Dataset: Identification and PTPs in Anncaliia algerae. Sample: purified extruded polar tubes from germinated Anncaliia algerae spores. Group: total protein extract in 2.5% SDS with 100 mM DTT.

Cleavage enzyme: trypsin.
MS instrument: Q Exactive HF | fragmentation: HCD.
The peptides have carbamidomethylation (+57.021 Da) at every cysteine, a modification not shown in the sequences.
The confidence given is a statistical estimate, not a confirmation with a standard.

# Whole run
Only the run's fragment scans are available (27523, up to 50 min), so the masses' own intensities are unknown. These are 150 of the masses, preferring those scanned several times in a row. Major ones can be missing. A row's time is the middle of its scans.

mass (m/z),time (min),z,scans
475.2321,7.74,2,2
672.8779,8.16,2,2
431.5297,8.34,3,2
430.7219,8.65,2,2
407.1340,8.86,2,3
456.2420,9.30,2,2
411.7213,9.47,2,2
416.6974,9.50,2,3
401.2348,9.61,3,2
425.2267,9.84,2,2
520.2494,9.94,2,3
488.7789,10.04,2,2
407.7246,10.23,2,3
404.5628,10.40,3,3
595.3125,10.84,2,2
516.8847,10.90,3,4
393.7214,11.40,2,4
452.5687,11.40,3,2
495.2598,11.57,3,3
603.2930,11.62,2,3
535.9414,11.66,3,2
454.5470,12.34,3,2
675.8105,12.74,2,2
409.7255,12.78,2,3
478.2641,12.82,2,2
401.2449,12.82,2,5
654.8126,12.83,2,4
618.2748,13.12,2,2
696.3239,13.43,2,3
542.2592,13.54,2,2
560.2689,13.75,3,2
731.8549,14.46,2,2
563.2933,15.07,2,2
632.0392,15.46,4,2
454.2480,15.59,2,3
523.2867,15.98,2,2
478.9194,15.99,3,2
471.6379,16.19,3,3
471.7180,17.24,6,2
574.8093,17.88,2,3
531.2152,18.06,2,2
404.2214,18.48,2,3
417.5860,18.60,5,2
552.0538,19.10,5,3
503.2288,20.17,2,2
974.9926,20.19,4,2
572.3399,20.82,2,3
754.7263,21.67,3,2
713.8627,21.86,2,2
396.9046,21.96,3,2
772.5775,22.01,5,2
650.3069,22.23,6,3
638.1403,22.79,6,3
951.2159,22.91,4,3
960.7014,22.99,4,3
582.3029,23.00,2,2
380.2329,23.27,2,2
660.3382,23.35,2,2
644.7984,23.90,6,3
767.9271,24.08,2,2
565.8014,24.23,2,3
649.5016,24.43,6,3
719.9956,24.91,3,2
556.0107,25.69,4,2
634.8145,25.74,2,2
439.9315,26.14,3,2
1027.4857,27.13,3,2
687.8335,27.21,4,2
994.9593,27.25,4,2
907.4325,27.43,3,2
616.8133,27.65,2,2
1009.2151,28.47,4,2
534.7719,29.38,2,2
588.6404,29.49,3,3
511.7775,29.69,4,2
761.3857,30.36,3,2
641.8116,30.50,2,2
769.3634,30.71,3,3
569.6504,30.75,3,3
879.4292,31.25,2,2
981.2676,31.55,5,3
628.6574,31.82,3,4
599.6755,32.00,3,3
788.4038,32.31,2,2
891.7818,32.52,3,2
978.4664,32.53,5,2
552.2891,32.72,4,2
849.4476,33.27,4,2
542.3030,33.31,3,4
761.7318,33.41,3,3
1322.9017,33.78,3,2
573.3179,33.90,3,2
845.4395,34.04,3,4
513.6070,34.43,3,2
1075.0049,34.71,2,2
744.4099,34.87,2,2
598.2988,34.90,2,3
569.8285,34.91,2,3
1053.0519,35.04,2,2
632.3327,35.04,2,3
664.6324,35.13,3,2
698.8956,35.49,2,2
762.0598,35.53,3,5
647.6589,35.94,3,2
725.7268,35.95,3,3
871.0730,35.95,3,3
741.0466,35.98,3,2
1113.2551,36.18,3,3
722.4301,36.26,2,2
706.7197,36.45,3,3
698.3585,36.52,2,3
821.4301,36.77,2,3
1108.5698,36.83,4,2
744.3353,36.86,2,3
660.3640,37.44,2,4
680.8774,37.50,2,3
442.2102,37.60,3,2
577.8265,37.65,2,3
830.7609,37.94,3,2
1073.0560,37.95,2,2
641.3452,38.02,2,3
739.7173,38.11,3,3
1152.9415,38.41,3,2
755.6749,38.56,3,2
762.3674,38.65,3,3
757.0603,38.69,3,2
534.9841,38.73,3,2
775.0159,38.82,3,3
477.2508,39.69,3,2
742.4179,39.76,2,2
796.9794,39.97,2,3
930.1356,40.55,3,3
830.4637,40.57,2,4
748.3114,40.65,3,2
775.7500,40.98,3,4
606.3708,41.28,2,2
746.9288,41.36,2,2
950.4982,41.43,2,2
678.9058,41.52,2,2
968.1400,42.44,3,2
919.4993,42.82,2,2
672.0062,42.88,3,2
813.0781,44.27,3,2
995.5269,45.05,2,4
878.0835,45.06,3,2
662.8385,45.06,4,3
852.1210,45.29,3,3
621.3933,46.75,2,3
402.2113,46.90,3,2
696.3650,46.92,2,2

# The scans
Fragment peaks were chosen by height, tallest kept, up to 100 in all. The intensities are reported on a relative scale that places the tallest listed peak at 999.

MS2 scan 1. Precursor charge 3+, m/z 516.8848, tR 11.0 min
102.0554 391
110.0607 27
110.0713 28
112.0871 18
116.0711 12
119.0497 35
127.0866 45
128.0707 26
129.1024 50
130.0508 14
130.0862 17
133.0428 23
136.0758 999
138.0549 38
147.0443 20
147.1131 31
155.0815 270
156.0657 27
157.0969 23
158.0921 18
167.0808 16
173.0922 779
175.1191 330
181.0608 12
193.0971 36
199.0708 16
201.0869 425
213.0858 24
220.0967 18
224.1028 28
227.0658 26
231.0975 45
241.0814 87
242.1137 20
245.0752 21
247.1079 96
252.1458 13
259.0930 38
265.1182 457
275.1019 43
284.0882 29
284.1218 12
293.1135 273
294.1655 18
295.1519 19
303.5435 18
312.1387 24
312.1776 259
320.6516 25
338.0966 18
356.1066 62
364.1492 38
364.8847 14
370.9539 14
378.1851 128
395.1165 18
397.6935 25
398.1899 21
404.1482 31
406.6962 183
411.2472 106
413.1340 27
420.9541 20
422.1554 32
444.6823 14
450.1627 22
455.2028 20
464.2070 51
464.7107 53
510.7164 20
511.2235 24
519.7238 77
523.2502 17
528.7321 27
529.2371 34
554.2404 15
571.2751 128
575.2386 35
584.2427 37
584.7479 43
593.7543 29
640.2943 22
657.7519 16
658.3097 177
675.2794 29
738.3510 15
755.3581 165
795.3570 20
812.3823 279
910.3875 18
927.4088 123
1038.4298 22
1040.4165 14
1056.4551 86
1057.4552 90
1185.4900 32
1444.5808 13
Putative IDs:
* AEYEEDGPSCVHR | 0.99
Matched peaks:
imm(E) 102.0554
imm(H) 110.0713
imm(R-NH3) 112.0871
int GP-CO 127.0866
imm(C(cam)) 133.0428
imm(Y) 136.0758
int GP 155.0815
y1-NH3 158.0921
a2 173.0922
y1 175.1191
b2 201.0869
int GPS-H2O 224.1028
int ED-H2O 227.0658
int EE-CO 231.0975
int EE-H2O 241.0814
int GPS 242.1137
int ED 245.0752
int EE 259.0930
int EY-CO 265.1182
int EY-H2O 275.1019
int EY 293.1135
y2-H2O 294.1655
y2-NH3 295.1519
y2 312.1776
y5-H2O²⁺ 320.6516
b3 364.1492
y6²⁺ 378.1851
y7-H2O²⁺ 397.6935
int EYE-H2O 404.1482
y7²⁺ 406.6962
y3 411.2472
int EYE 422.1554
y8-H2O²⁺ 455.2028
y8²⁺ 464.2070
y8²⁺ iso1 464.7107
y9-H2O²⁺ 519.7238
y9²⁺ 528.7321
y9²⁺ iso1 529.2371
y4 571.2751
y10-H2O²⁺ 584.2427
y10-H2O²⁺ iso1 584.7479
y5-H2O 640.2943
y5 658.3097
y6 755.3581
y7-NH3 795.3570
y7 812.3823
y8-NH3 910.3875
y8 927.4088
y9-H2O 1038.4298
y9 1056.4551
y9 iso1 1057.4552
y10 1185.4900

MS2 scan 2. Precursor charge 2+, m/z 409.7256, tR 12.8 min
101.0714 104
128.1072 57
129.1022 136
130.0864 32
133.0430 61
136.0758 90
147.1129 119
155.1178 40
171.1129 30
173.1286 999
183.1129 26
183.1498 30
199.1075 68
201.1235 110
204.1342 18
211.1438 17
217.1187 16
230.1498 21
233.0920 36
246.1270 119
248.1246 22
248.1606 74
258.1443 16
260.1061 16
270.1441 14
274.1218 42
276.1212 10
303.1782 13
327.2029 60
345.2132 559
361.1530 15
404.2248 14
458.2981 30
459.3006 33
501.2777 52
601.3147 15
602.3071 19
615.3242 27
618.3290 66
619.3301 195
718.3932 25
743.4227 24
Putative IDs:
* TVCIPTK | 0.99
Matched peaks:
y1-H2O 129.1022
y1-NH3 130.0864
imm(C(cam)) 133.0430
y1 147.1129
int PT-CO 171.1129
a2 173.1286
b2-H2O 183.1129
int IP-CO 183.1498
int PT 199.1075
b2 201.1235
int IP 211.1438
y2-H2O 230.1498
int CI-CO 246.1270
y2 248.1606
int VC 260.1061
int CI 274.1218
y3-H2O 327.2029
y3 345.2132
b3 361.1530
y4 458.2981
y5 618.3290

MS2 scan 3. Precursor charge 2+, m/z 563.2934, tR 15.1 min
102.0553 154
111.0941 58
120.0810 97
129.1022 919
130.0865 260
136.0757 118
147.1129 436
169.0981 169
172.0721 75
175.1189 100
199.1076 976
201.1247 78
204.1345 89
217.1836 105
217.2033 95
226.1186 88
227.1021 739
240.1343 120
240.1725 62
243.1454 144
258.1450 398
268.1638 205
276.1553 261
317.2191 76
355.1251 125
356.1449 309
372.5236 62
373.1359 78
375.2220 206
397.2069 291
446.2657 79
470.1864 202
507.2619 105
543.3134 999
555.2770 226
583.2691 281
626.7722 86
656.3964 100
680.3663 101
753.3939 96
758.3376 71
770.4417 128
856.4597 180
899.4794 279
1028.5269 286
Putative IDs:
* PEENLPAVEK | 0.99
Matched peaks:
imm(E) 102.0553
y1-H2O 129.1022
y1-NH3 130.0865
y1 147.1129
int PA 169.0981
a2 199.1076
b2 227.1021
y2-H2O 258.1450
int PAV 268.1638
y2 276.1553
int EEN-H2O 355.1251
b3 356.1449
int EEN 373.1359
y3 375.2220
int PAVE 397.2069
y4 446.2657
b4 470.1864
y5 543.3134
a5 555.2770
b5 583.2691
y6 656.3964
y7 770.4417
y8 899.4794
y9 1028.5269

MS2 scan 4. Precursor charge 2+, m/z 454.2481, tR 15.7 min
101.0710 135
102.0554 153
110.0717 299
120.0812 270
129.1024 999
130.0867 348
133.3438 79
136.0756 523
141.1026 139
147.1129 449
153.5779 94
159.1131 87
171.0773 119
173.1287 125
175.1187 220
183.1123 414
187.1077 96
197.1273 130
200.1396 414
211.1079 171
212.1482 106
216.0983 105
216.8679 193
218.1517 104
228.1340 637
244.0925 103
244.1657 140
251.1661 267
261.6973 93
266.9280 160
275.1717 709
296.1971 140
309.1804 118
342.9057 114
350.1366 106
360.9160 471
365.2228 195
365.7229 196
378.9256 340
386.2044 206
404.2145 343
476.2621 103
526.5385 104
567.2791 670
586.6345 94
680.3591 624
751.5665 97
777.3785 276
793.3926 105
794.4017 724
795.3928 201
Putative IDs:
* INIYEGAK | 0.99
Matched peaks:
imm(E) 102.0554
y1-H2O 129.1024
y1-NH3 130.0867
imm(Y) 136.0756
y1 147.1129
a2 200.1396
b2-NH3 211.1079
y2 218.1517
b2 228.1340
y3 275.1717
int YEG 350.1366
y4-H2O 386.2044
y4 404.2145
y5 567.2791
y6 680.3591
y7-NH3 777.3785
y7 794.4017

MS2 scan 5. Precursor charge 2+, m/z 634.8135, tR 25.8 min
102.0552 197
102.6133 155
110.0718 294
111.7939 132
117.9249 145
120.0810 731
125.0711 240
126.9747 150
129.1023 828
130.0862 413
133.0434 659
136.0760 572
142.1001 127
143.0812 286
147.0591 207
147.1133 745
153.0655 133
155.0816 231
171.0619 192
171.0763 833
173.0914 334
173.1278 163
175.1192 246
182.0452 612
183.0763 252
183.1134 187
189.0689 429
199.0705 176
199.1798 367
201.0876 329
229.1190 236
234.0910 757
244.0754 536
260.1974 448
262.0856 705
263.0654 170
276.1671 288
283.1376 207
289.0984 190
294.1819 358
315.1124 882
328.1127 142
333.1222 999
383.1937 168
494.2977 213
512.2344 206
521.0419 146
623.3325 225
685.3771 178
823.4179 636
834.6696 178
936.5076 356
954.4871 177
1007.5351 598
Putative IDs:
* CTALAEESIFK | 0.99
Matched peaks:
imm(E) 102.0552
imm(F) 120.0810
y1-H2O 129.1023
y1-NH3 130.0862
a1 133.0434
y1 147.1133
int TA-H2O 155.0816
int TA 173.0914
int AE-H2O 183.0763
int AE 201.0876
a2 234.0910
b2-H2O 244.0754
b2 262.0856
y2 294.1819
b3-H2O 315.1124
b3 333.1222
y4 494.2977
y5 623.3325
y7 823.4179
y8 936.5076
y9 1007.5351

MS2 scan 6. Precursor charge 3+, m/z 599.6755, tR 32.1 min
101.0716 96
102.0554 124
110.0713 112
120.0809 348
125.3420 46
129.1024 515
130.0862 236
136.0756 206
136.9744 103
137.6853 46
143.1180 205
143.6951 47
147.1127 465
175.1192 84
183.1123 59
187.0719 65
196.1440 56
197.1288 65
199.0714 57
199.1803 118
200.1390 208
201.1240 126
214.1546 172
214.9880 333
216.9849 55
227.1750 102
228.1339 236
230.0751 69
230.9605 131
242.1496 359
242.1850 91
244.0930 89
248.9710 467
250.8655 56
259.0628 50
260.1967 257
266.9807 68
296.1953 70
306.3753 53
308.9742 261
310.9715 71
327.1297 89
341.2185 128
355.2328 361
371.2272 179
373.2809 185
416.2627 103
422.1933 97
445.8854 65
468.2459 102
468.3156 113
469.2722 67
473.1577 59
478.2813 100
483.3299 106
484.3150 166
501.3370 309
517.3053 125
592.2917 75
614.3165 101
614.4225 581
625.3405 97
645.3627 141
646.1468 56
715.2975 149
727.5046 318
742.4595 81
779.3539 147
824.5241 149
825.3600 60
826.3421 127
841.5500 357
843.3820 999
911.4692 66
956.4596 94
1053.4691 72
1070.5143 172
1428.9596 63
Putative IDs:
* KLENENDLNLIQIIK | 0.99
Matched peaks:
imm(Q) 101.0716
imm(E) 102.0554
y1-H2O 129.1024
y1-NH3 130.0862
y1 147.1127
int LI-CO 199.1803
int LN-CO 200.1390
int IQ-CO 214.1546
int LI 227.1750
int LN 228.1339
int ND 230.0751
int IQ 242.1496
b2 242.1850
int EN 244.0930
y2 260.1967
int LNL 341.2185
int LIQ 355.2328
b3 371.2272
y3 373.2809
b7²⁺ 422.1933
b4-NH3 468.2459
int LIQI 468.3156
int NLIQ 469.2722
int NEND 473.1577
y4-H2O 483.3299
y4-NH3 484.3150
y4 501.3370
b10²⁺ 592.2917
b5 614.3165
y5 614.4225
y6 727.5046
y7-NH3 824.5241
b7-H2O 825.3600
y7 841.5500
b7 843.3820
b8 956.4596
b9-NH3 1053.4691
b9 1070.5143

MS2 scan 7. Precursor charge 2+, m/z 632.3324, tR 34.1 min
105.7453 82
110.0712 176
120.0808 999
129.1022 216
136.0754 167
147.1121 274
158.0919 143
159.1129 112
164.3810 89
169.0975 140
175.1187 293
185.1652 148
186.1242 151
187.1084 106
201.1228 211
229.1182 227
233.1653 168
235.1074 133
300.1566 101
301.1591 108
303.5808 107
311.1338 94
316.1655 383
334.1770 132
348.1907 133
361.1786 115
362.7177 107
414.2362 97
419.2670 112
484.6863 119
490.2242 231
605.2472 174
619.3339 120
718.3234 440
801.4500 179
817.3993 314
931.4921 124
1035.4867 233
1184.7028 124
Putative IDs:
* VSFLVLDEADR | 0.99
Matched peaks:
imm(F) 120.0808
y1-NH3 158.0919
a2 159.1129
b2-H2O 169.0975
y1 175.1187
b2 187.1084
int LD-CO 201.1228
int LD 229.1182
int SF 235.1074
b3-H2O 316.1655
b3 334.1770
int SFL 348.1907
y3 361.1786
y4 490.2242
y5 605.2472
y6 718.3234
y7 817.3993

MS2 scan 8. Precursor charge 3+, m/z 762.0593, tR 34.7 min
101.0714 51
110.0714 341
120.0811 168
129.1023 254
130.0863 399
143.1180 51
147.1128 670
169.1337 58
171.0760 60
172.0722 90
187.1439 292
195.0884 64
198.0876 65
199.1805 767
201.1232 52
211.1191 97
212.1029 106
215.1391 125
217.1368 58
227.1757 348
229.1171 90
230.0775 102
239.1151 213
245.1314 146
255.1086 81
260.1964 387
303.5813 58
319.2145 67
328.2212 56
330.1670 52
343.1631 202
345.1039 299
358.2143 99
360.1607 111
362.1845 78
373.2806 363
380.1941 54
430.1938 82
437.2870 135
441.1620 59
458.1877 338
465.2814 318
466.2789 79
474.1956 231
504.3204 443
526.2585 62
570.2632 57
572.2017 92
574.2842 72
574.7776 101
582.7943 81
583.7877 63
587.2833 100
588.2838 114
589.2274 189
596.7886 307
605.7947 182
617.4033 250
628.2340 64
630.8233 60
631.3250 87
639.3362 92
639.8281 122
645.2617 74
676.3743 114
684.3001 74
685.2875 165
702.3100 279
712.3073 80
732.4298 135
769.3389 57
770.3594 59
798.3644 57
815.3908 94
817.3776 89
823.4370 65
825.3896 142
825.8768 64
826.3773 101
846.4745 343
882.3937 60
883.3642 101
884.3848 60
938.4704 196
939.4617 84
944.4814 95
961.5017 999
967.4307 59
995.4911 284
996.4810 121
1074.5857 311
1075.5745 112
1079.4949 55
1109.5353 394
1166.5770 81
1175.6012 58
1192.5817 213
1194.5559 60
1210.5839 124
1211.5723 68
Putative IDs:
* IITHPNFN(+0.98)GNTLDNDIMLIK | 0.98
Matched peaks:
imm(H) 110.0714
imm(F) 120.0811
y1-H2O 129.1023
y1-NH3 130.0863
y1 147.1128
int GN 172.0722
y3²⁺ 187.1439
a2 199.1805
int LD-CO 201.1232
int TH-CO 211.1191
int PN 212.1029
int IT 215.1391
int IM-CO 217.1368
b2 227.1757
int LD 229.1171
int DN 230.0775
int TH 239.1151
int IM 245.1314
y2 260.1964
b3 328.2212
int TLD 330.1670
int LDN 343.1631
int DND 345.1039
int IML 358.2143
int DIM 360.1607
y3 373.2806
a4 437.2870
int LDND 458.1877
b4 465.2814
int PNFN(+0.98) 474.1956
y4 504.3204
b11-H2O²⁺ 596.7886
b11²⁺ 605.7947
y5 617.4033
int PNFN(+0.98)GN 645.2617
b6 676.3743
y6 732.4298
b7 823.4370
b15-NH3²⁺ 825.8768
b15-NH3²⁺ iso1 826.3773
y7 846.4745
b8 938.4704
y8-NH3 944.4814
y8 961.5017
b9 995.4911
y9 1074.5857
b10 1109.5353
b11-H2O 1192.5817
b11 1210.5839

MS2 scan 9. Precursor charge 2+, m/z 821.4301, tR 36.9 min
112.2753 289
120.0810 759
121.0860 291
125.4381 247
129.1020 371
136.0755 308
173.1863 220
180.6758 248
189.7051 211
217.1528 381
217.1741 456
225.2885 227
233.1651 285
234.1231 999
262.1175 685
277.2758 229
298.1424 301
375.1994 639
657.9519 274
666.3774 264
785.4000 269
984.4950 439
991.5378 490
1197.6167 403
Putative IDs:
* NFLFEPIDLYDKK | 0.90
Matched peaks:
imm(F) 120.0810
y1-H2O 129.1020
imm(Y) 136.0755
a2 234.1231
b2 262.1175
b3 375.1994
y5 666.3774
y8 991.5378

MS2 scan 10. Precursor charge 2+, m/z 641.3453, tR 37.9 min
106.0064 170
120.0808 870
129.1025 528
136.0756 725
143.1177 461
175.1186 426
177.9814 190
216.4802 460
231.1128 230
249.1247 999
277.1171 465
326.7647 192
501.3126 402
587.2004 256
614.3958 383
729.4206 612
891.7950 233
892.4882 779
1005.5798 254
Putative IDs:
* EFLYDLNLVR | 0.99
Matched peaks:
imm(F) 120.0808
imm(Y) 136.0756
y1 175.1186
a2 249.1247
b2 277.1171
y4 501.3126
y5 614.3958
y6 729.4206
y7 892.4882

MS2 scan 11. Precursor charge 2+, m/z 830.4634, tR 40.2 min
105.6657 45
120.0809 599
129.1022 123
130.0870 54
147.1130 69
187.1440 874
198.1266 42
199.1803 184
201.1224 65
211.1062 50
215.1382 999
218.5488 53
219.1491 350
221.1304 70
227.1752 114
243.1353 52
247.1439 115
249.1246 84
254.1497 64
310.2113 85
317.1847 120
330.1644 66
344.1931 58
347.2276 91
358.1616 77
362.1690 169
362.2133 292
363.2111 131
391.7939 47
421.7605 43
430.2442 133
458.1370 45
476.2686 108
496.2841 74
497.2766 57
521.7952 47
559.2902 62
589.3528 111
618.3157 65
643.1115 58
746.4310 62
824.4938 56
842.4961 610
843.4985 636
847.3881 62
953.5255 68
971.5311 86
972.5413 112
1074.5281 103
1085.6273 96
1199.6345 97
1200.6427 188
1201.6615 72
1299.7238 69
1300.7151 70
Putative IDs:
* TLFVDLEPGVIESIK | 0.99
Matched peaks:
imm(F) 120.0809
y1-H2O 129.1022
y1-NH3 130.0870
y1 147.1130
a2 187.1440
int SI 201.1224
b2 215.1382
int FV-CO 219.1491
int LE 243.1353
int FV 247.1439
int PGV 254.1497
int IES 330.1644
b3-H2O 344.1931
y3 347.2276
int DLE 358.1616
int FVD 362.1690
b3 362.2133
y8²⁺ 421.7605
y4 476.2686
y5 589.3528
y8-H2O 824.4938
y8 842.4961
y8 iso1 843.4985
y9-H2O 953.5255
y9 971.5311
y11 1199.6345

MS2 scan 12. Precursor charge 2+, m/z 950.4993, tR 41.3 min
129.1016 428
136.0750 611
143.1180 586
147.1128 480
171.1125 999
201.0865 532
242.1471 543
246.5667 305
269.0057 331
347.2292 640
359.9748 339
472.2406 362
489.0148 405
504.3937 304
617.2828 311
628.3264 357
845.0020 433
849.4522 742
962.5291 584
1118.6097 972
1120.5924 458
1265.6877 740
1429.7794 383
Putative IDs:
* AVAETYFGVITQCILSK | 0.99
Matched peaks:
y1-H2O 129.1016
imm(Y) 136.0750
a2 143.1180
y1 147.1128
b2 171.1125
int AE 201.0865
b3 242.1471
y3 347.2292
b5 472.2406
b6-H2O 617.2828
y7 849.4522
y8 962.5291
y10 1118.6097
y11 1265.6877

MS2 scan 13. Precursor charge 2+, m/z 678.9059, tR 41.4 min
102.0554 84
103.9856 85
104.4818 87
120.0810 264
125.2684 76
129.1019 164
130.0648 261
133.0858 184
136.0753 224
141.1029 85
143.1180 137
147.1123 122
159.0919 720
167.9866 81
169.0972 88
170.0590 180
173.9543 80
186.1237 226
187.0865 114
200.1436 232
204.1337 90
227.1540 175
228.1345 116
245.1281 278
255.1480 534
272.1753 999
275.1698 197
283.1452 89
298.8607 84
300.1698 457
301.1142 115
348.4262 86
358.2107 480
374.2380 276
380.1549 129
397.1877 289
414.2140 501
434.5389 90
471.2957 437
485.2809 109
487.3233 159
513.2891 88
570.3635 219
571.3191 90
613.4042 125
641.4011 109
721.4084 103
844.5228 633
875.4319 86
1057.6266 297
Putative IDs:
* WLNVPFIIVAGK | 0.99
Matched peaks:
imm(F) 120.0810
y1-H2O 129.1019
y1 147.1123
imm(W) 159.0919
y2-H2O 186.1237
y2 204.1337
int LN 228.1345
int PF 245.1281
a2 272.1753
y3 275.1698
b2 300.1698
int PFI 358.2107
y4 374.2380
b3-NH3 397.1877
b3 414.2140
int PFII 471.2957
y5 487.3233
b4 513.2891
int PFIIV 570.3635
int PFIIVA 641.4011
y8 844.5228
y10 1057.6266

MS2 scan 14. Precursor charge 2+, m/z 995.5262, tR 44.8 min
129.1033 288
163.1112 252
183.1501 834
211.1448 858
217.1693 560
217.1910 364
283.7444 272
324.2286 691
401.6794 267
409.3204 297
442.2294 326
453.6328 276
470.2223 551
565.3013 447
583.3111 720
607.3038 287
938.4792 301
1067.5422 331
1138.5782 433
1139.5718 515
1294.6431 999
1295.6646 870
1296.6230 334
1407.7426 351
Putative IDs:
* DGSPILLGVAESLNYNVTK | 0.90
Matched peaks:
y1-H2O 129.1033
int PI-CO 183.1501
int PI 211.1448
int PIL 324.2286
a5 442.2294
b5 470.2223
b6-H2O 565.3013
b6 583.3111
y5-NH3 607.3038
y8 938.4792
y9 1067.5422
y10 1138.5782
b12 1139.5718
y12 1294.6431
y13 1407.7426

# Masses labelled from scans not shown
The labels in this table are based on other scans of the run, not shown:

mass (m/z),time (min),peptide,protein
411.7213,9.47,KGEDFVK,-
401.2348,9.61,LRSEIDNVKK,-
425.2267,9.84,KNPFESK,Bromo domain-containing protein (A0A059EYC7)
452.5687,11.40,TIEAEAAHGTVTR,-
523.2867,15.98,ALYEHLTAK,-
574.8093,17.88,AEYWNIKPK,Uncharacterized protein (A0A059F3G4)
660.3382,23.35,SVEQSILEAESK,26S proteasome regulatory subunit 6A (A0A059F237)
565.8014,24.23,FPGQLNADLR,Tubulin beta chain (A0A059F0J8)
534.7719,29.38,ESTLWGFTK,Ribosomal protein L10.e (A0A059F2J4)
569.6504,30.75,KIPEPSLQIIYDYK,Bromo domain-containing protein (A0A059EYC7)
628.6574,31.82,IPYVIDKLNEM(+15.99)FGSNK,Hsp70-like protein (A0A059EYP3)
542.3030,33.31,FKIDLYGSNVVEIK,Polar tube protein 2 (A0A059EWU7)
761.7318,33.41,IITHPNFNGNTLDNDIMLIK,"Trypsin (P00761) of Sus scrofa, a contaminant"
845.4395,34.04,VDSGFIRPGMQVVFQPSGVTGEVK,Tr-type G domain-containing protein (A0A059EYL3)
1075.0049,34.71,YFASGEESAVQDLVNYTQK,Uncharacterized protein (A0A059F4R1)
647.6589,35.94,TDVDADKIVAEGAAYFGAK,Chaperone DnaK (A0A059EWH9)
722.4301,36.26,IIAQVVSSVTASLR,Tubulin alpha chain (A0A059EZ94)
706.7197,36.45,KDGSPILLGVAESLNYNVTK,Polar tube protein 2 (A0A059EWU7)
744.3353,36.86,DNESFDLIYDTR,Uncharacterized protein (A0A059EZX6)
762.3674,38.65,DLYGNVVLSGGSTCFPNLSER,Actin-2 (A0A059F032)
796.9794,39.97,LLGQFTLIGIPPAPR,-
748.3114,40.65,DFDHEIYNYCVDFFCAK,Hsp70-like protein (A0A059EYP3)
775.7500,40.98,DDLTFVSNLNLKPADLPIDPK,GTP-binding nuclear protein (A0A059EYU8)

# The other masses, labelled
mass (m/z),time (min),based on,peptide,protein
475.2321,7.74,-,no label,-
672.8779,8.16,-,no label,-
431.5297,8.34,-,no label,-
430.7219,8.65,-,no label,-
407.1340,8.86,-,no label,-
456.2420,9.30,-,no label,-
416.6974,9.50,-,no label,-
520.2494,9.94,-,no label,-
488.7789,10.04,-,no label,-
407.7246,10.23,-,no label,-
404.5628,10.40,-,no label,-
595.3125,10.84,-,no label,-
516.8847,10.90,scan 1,AEYEEDGPSCVHR,Actin-2 (A0A059F032)
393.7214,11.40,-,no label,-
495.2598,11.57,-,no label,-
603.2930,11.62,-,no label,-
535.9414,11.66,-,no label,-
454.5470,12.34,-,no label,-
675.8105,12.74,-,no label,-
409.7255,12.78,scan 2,TVCIPTK,Uncharacterized protein (A0A059F3G4)
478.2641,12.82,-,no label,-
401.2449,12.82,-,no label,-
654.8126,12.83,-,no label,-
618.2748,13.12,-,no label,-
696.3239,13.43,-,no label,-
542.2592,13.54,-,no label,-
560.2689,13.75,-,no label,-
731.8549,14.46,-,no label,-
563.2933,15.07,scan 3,PEENLPAVEK,Glucose-6-phosphate isomerase (A0A059F2N0)
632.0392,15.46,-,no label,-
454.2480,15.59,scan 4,INIYEGAK,GOLD domain-containing protein (A0A059F3V6)
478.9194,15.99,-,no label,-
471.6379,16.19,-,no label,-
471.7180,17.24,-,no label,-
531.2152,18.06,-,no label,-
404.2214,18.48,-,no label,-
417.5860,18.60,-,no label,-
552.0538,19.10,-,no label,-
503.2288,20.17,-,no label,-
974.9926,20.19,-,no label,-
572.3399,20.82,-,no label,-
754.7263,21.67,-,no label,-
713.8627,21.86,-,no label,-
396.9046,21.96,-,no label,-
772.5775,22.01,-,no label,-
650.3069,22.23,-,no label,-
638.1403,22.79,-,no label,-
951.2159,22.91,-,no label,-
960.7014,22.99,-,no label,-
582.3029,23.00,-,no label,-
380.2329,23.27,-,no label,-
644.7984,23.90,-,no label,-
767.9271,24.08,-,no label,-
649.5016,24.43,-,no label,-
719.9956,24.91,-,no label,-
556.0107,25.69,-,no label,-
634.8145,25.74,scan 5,CTALAEESIFK,"T-complex protein 1, delta subunit (A0A059F5L4)"
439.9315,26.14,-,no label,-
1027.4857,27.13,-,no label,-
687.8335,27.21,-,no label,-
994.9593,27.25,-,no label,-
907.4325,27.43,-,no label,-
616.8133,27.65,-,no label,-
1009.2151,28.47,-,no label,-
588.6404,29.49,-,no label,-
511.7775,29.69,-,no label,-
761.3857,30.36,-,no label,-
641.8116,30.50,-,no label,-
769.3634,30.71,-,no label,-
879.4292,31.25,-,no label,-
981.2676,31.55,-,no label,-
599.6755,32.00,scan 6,KLENENDLNLIQIIK,Uncharacterized protein (A0A059F525)
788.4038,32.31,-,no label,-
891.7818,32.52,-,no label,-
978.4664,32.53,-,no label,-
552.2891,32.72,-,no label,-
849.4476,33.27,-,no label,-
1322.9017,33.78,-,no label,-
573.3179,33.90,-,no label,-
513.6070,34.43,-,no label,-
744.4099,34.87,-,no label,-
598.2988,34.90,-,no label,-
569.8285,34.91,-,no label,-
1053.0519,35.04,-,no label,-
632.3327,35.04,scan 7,VSFLVLDEADR,RNA helicase (A0A059F0M0)
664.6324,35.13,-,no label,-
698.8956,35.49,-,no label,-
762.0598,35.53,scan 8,IITHPNFN(+0.98)GNTLDNDIMLIK,"Trypsin (P00761) of Sus scrofa, a contaminant"
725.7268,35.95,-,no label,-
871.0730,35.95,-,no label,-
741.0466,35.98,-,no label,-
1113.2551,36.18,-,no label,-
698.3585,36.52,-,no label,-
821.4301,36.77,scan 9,NFLFEPIDLYDKK,Calponin-homology (CH) domain-containing protein (A0A059EWM5)
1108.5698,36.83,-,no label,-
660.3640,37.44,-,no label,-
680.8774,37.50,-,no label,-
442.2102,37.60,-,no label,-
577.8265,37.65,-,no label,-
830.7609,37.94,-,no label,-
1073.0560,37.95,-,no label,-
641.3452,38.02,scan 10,EFLYDLNLVR,Nop domain-containing protein (A0A059EY27)
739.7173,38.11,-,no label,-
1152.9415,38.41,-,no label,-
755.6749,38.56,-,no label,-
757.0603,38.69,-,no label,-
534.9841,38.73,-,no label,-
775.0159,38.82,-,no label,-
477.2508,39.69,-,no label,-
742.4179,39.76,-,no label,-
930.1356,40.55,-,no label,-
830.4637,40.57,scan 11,TLFVDLEPGVIESIK,Tubulin alpha chain (A0A059EZ94)
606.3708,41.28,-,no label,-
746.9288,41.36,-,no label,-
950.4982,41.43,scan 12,AVAETYFGVITQCILSK,Piwi domain-containing protein (A0A059EY11)
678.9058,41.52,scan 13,WLNVPFIIVAGK,Glucose-6-phosphate 1-dehydrogenase (A0A059F2G8)
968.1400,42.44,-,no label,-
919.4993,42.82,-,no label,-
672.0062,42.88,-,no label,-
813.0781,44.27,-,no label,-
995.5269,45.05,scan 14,DGSPILLGVAESLNYNVTK,Polar tube protein 2 (A0A059EWU7)
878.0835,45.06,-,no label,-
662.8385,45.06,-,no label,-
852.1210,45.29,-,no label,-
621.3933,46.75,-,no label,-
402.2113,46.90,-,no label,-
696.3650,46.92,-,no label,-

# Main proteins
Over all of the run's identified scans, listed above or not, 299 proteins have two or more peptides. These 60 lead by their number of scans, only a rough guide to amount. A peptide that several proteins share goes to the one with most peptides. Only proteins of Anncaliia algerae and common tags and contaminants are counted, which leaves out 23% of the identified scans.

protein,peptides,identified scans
"Polar tube protein 2 (H312_03393, A0A059EWU7)",34,73
"Tr-type G domain-containing protein (H312_02492, A0A059EYL3)",33,64
"Actin-2 (H312_02253, A0A059F032)",23,49
"Bromo domain-containing protein (H312_02738, A0A059EYC7)",27,38
"Piwi domain-containing protein (H312_02661, A0A059EY11)",29,35
"Hsp70-like protein (H312_02450, A0A059EYP3)",23,34
"Trypsin (P00761, Sus scrofa), a common contaminant",5,32
"Tubulin alpha chain (H312_02570, A0A059EZ94)",17,30
"Transitional endoplasmic reticulum ATPase (H312_01968, A0A059F104)",26,28
"Uncharacterized protein (H312_01102, A0A059F3G4)",17,25
"Chaperone DnaK (H312_03534, A0A059EWH9)",19,24
"Uncharacterized protein (H312_03514, A0A059EW76)",15,23
"Elongation factor 2 (H312_02739, A0A059EXU3)",16,19
"Tubulin beta chain (H312_01776, A0A059F0J8)",13,19
"Glucose-6-phosphate isomerase (H312_01337, A0A059F2N0)",12,17
"asparagine--tRNA ligase (H312_01055, A0A059F2Z9)",12,17
"T-complex protein 1 subunit gamma (H312_01014, A0A059F3Q1)",15,16
"Ricin B lectin domain-containing protein (H312_02904, A0A059EYA7)",11,16
"Histidine kinase/HSP90-like ATPase domain-containing protein (H312_01324, A0A059F2Q7)",14,15
"Vesicular-fusion protein SEC18 (H312_01155, A0A059F2H8)",13,15
"Uncharacterized protein (H312_00333, A0A059F525)",12,15
"ATP-dependent chaperone ClpB (H312_02736, A0A059EY66)",12,14
"Uncharacterized protein (H312_01885, A0A059F0T1)",11,14
"T-complex protein 1, delta subunit (H312_00312, A0A059F5L4)",10,13
"T-complex protein 1, alpha subunit (H312_01621, A0A059F1W6)",10,13
"Uncharacterized protein (H312_00433, A0A059F5D5)",10,13
"Protein transport protein SEC23 (H312_03319, A0A059EWJ3)",12,12
"RRM domain-containing protein (H312_00469, A0A059F5C9)",12,12
"methionine--tRNA ligase (H312_02801, A0A059EXZ3)",11,12
"proline--tRNA ligase (H312_00167, A0A059F678)",11,12
"RNA helicase (H312_01872, A0A059F0M0)",11,12
"Calponin-homology (CH) domain-containing protein (H312_03170, A0A059EWM5)",10,12
"Glycerol-3-phosphate dehydrogenase [NAD(+)] (H312_01191, A0A059F2H4)",10,12
"Uncharacterized protein (H312_02877, A0A059EXT2)",8,12
"Uncharacterized protein (H312_02034, A0A059EZX6)",6,12
"Uncharacterized protein (H312_01970, A0A059F044)",11,11
"Myosin motor domain-containing protein (H312_03016, A0A059EXH1)",11,11
"Ribonucleoside-diphosphate reductase (H312_00413, A0A059F5B9)",11,11
"Histone deacetylase interacting domain-containing protein (H312_01200, A0A059F2W9)",11,11
"V-type proton ATPase catalytic subunit A (H312_03283, A0A059EWM7)",11,11
"Large ribosomal subunit protein uL4 (H312_02237, A0A059F047)",10,11
"Trehalose-phosphatase (H312_02554, A0A059EZB2)",9,11
"acetate--CoA ligase (H312_00033, A0A059F595)",9,11
"60S ribosomal protein L3 (H312_03065, A0A059EXY0)",9,11
"Uncharacterized protein (H312_03104, A0A059EXN5)",8,11
"Uncharacterized protein (H312_00432, A0A059F4P1)",7,11
"Probable isoleucine--tRNA ligase, cytoplasmic (H312_02339, A0A059EZS8)",10,10
"Uncharacterized protein (H312_02260, A0A059EZ75)",9,10
"Diphosphomevalonate decarboxylase (H312_00565, A0A059F4T3)",7,10
"Sorting nexin/Vps5-like C-terminal domain-containing protein (H312_02974, A0A059EY26)",7,10
"Ribosomal protein L10.e (H312_01170, A0A059F2J4)",7,10
"Protein transport protein SEC31 (H312_02956, A0A059EXL3)",9,9
"RPN1 N-terminal domain-containing protein (H312_03248, A0A059EWV9)",9,9
"Lysine--tRNA ligase (H312_01264, A0A059F2Q1)",9,9
"RRM domain-containing protein (H312_02562, A0A059EZA8)",9,9
"CCT-eta (H312_02070, A0A059F060)",8,9
"Pyruvate kinase (H312_00888, A0A059F3D0)",8,9
"26S proteasome regulatory subunit 8 homolog (H312_01335, A0A059F2B6)",8,9
"Glyceraldehyde-3-phosphate dehydrogenase (H312_01383, A0A059F1L6)",8,9
"Small ribosomal subunit protein uS2 (H312_01630, A0A059F1D3)",7,9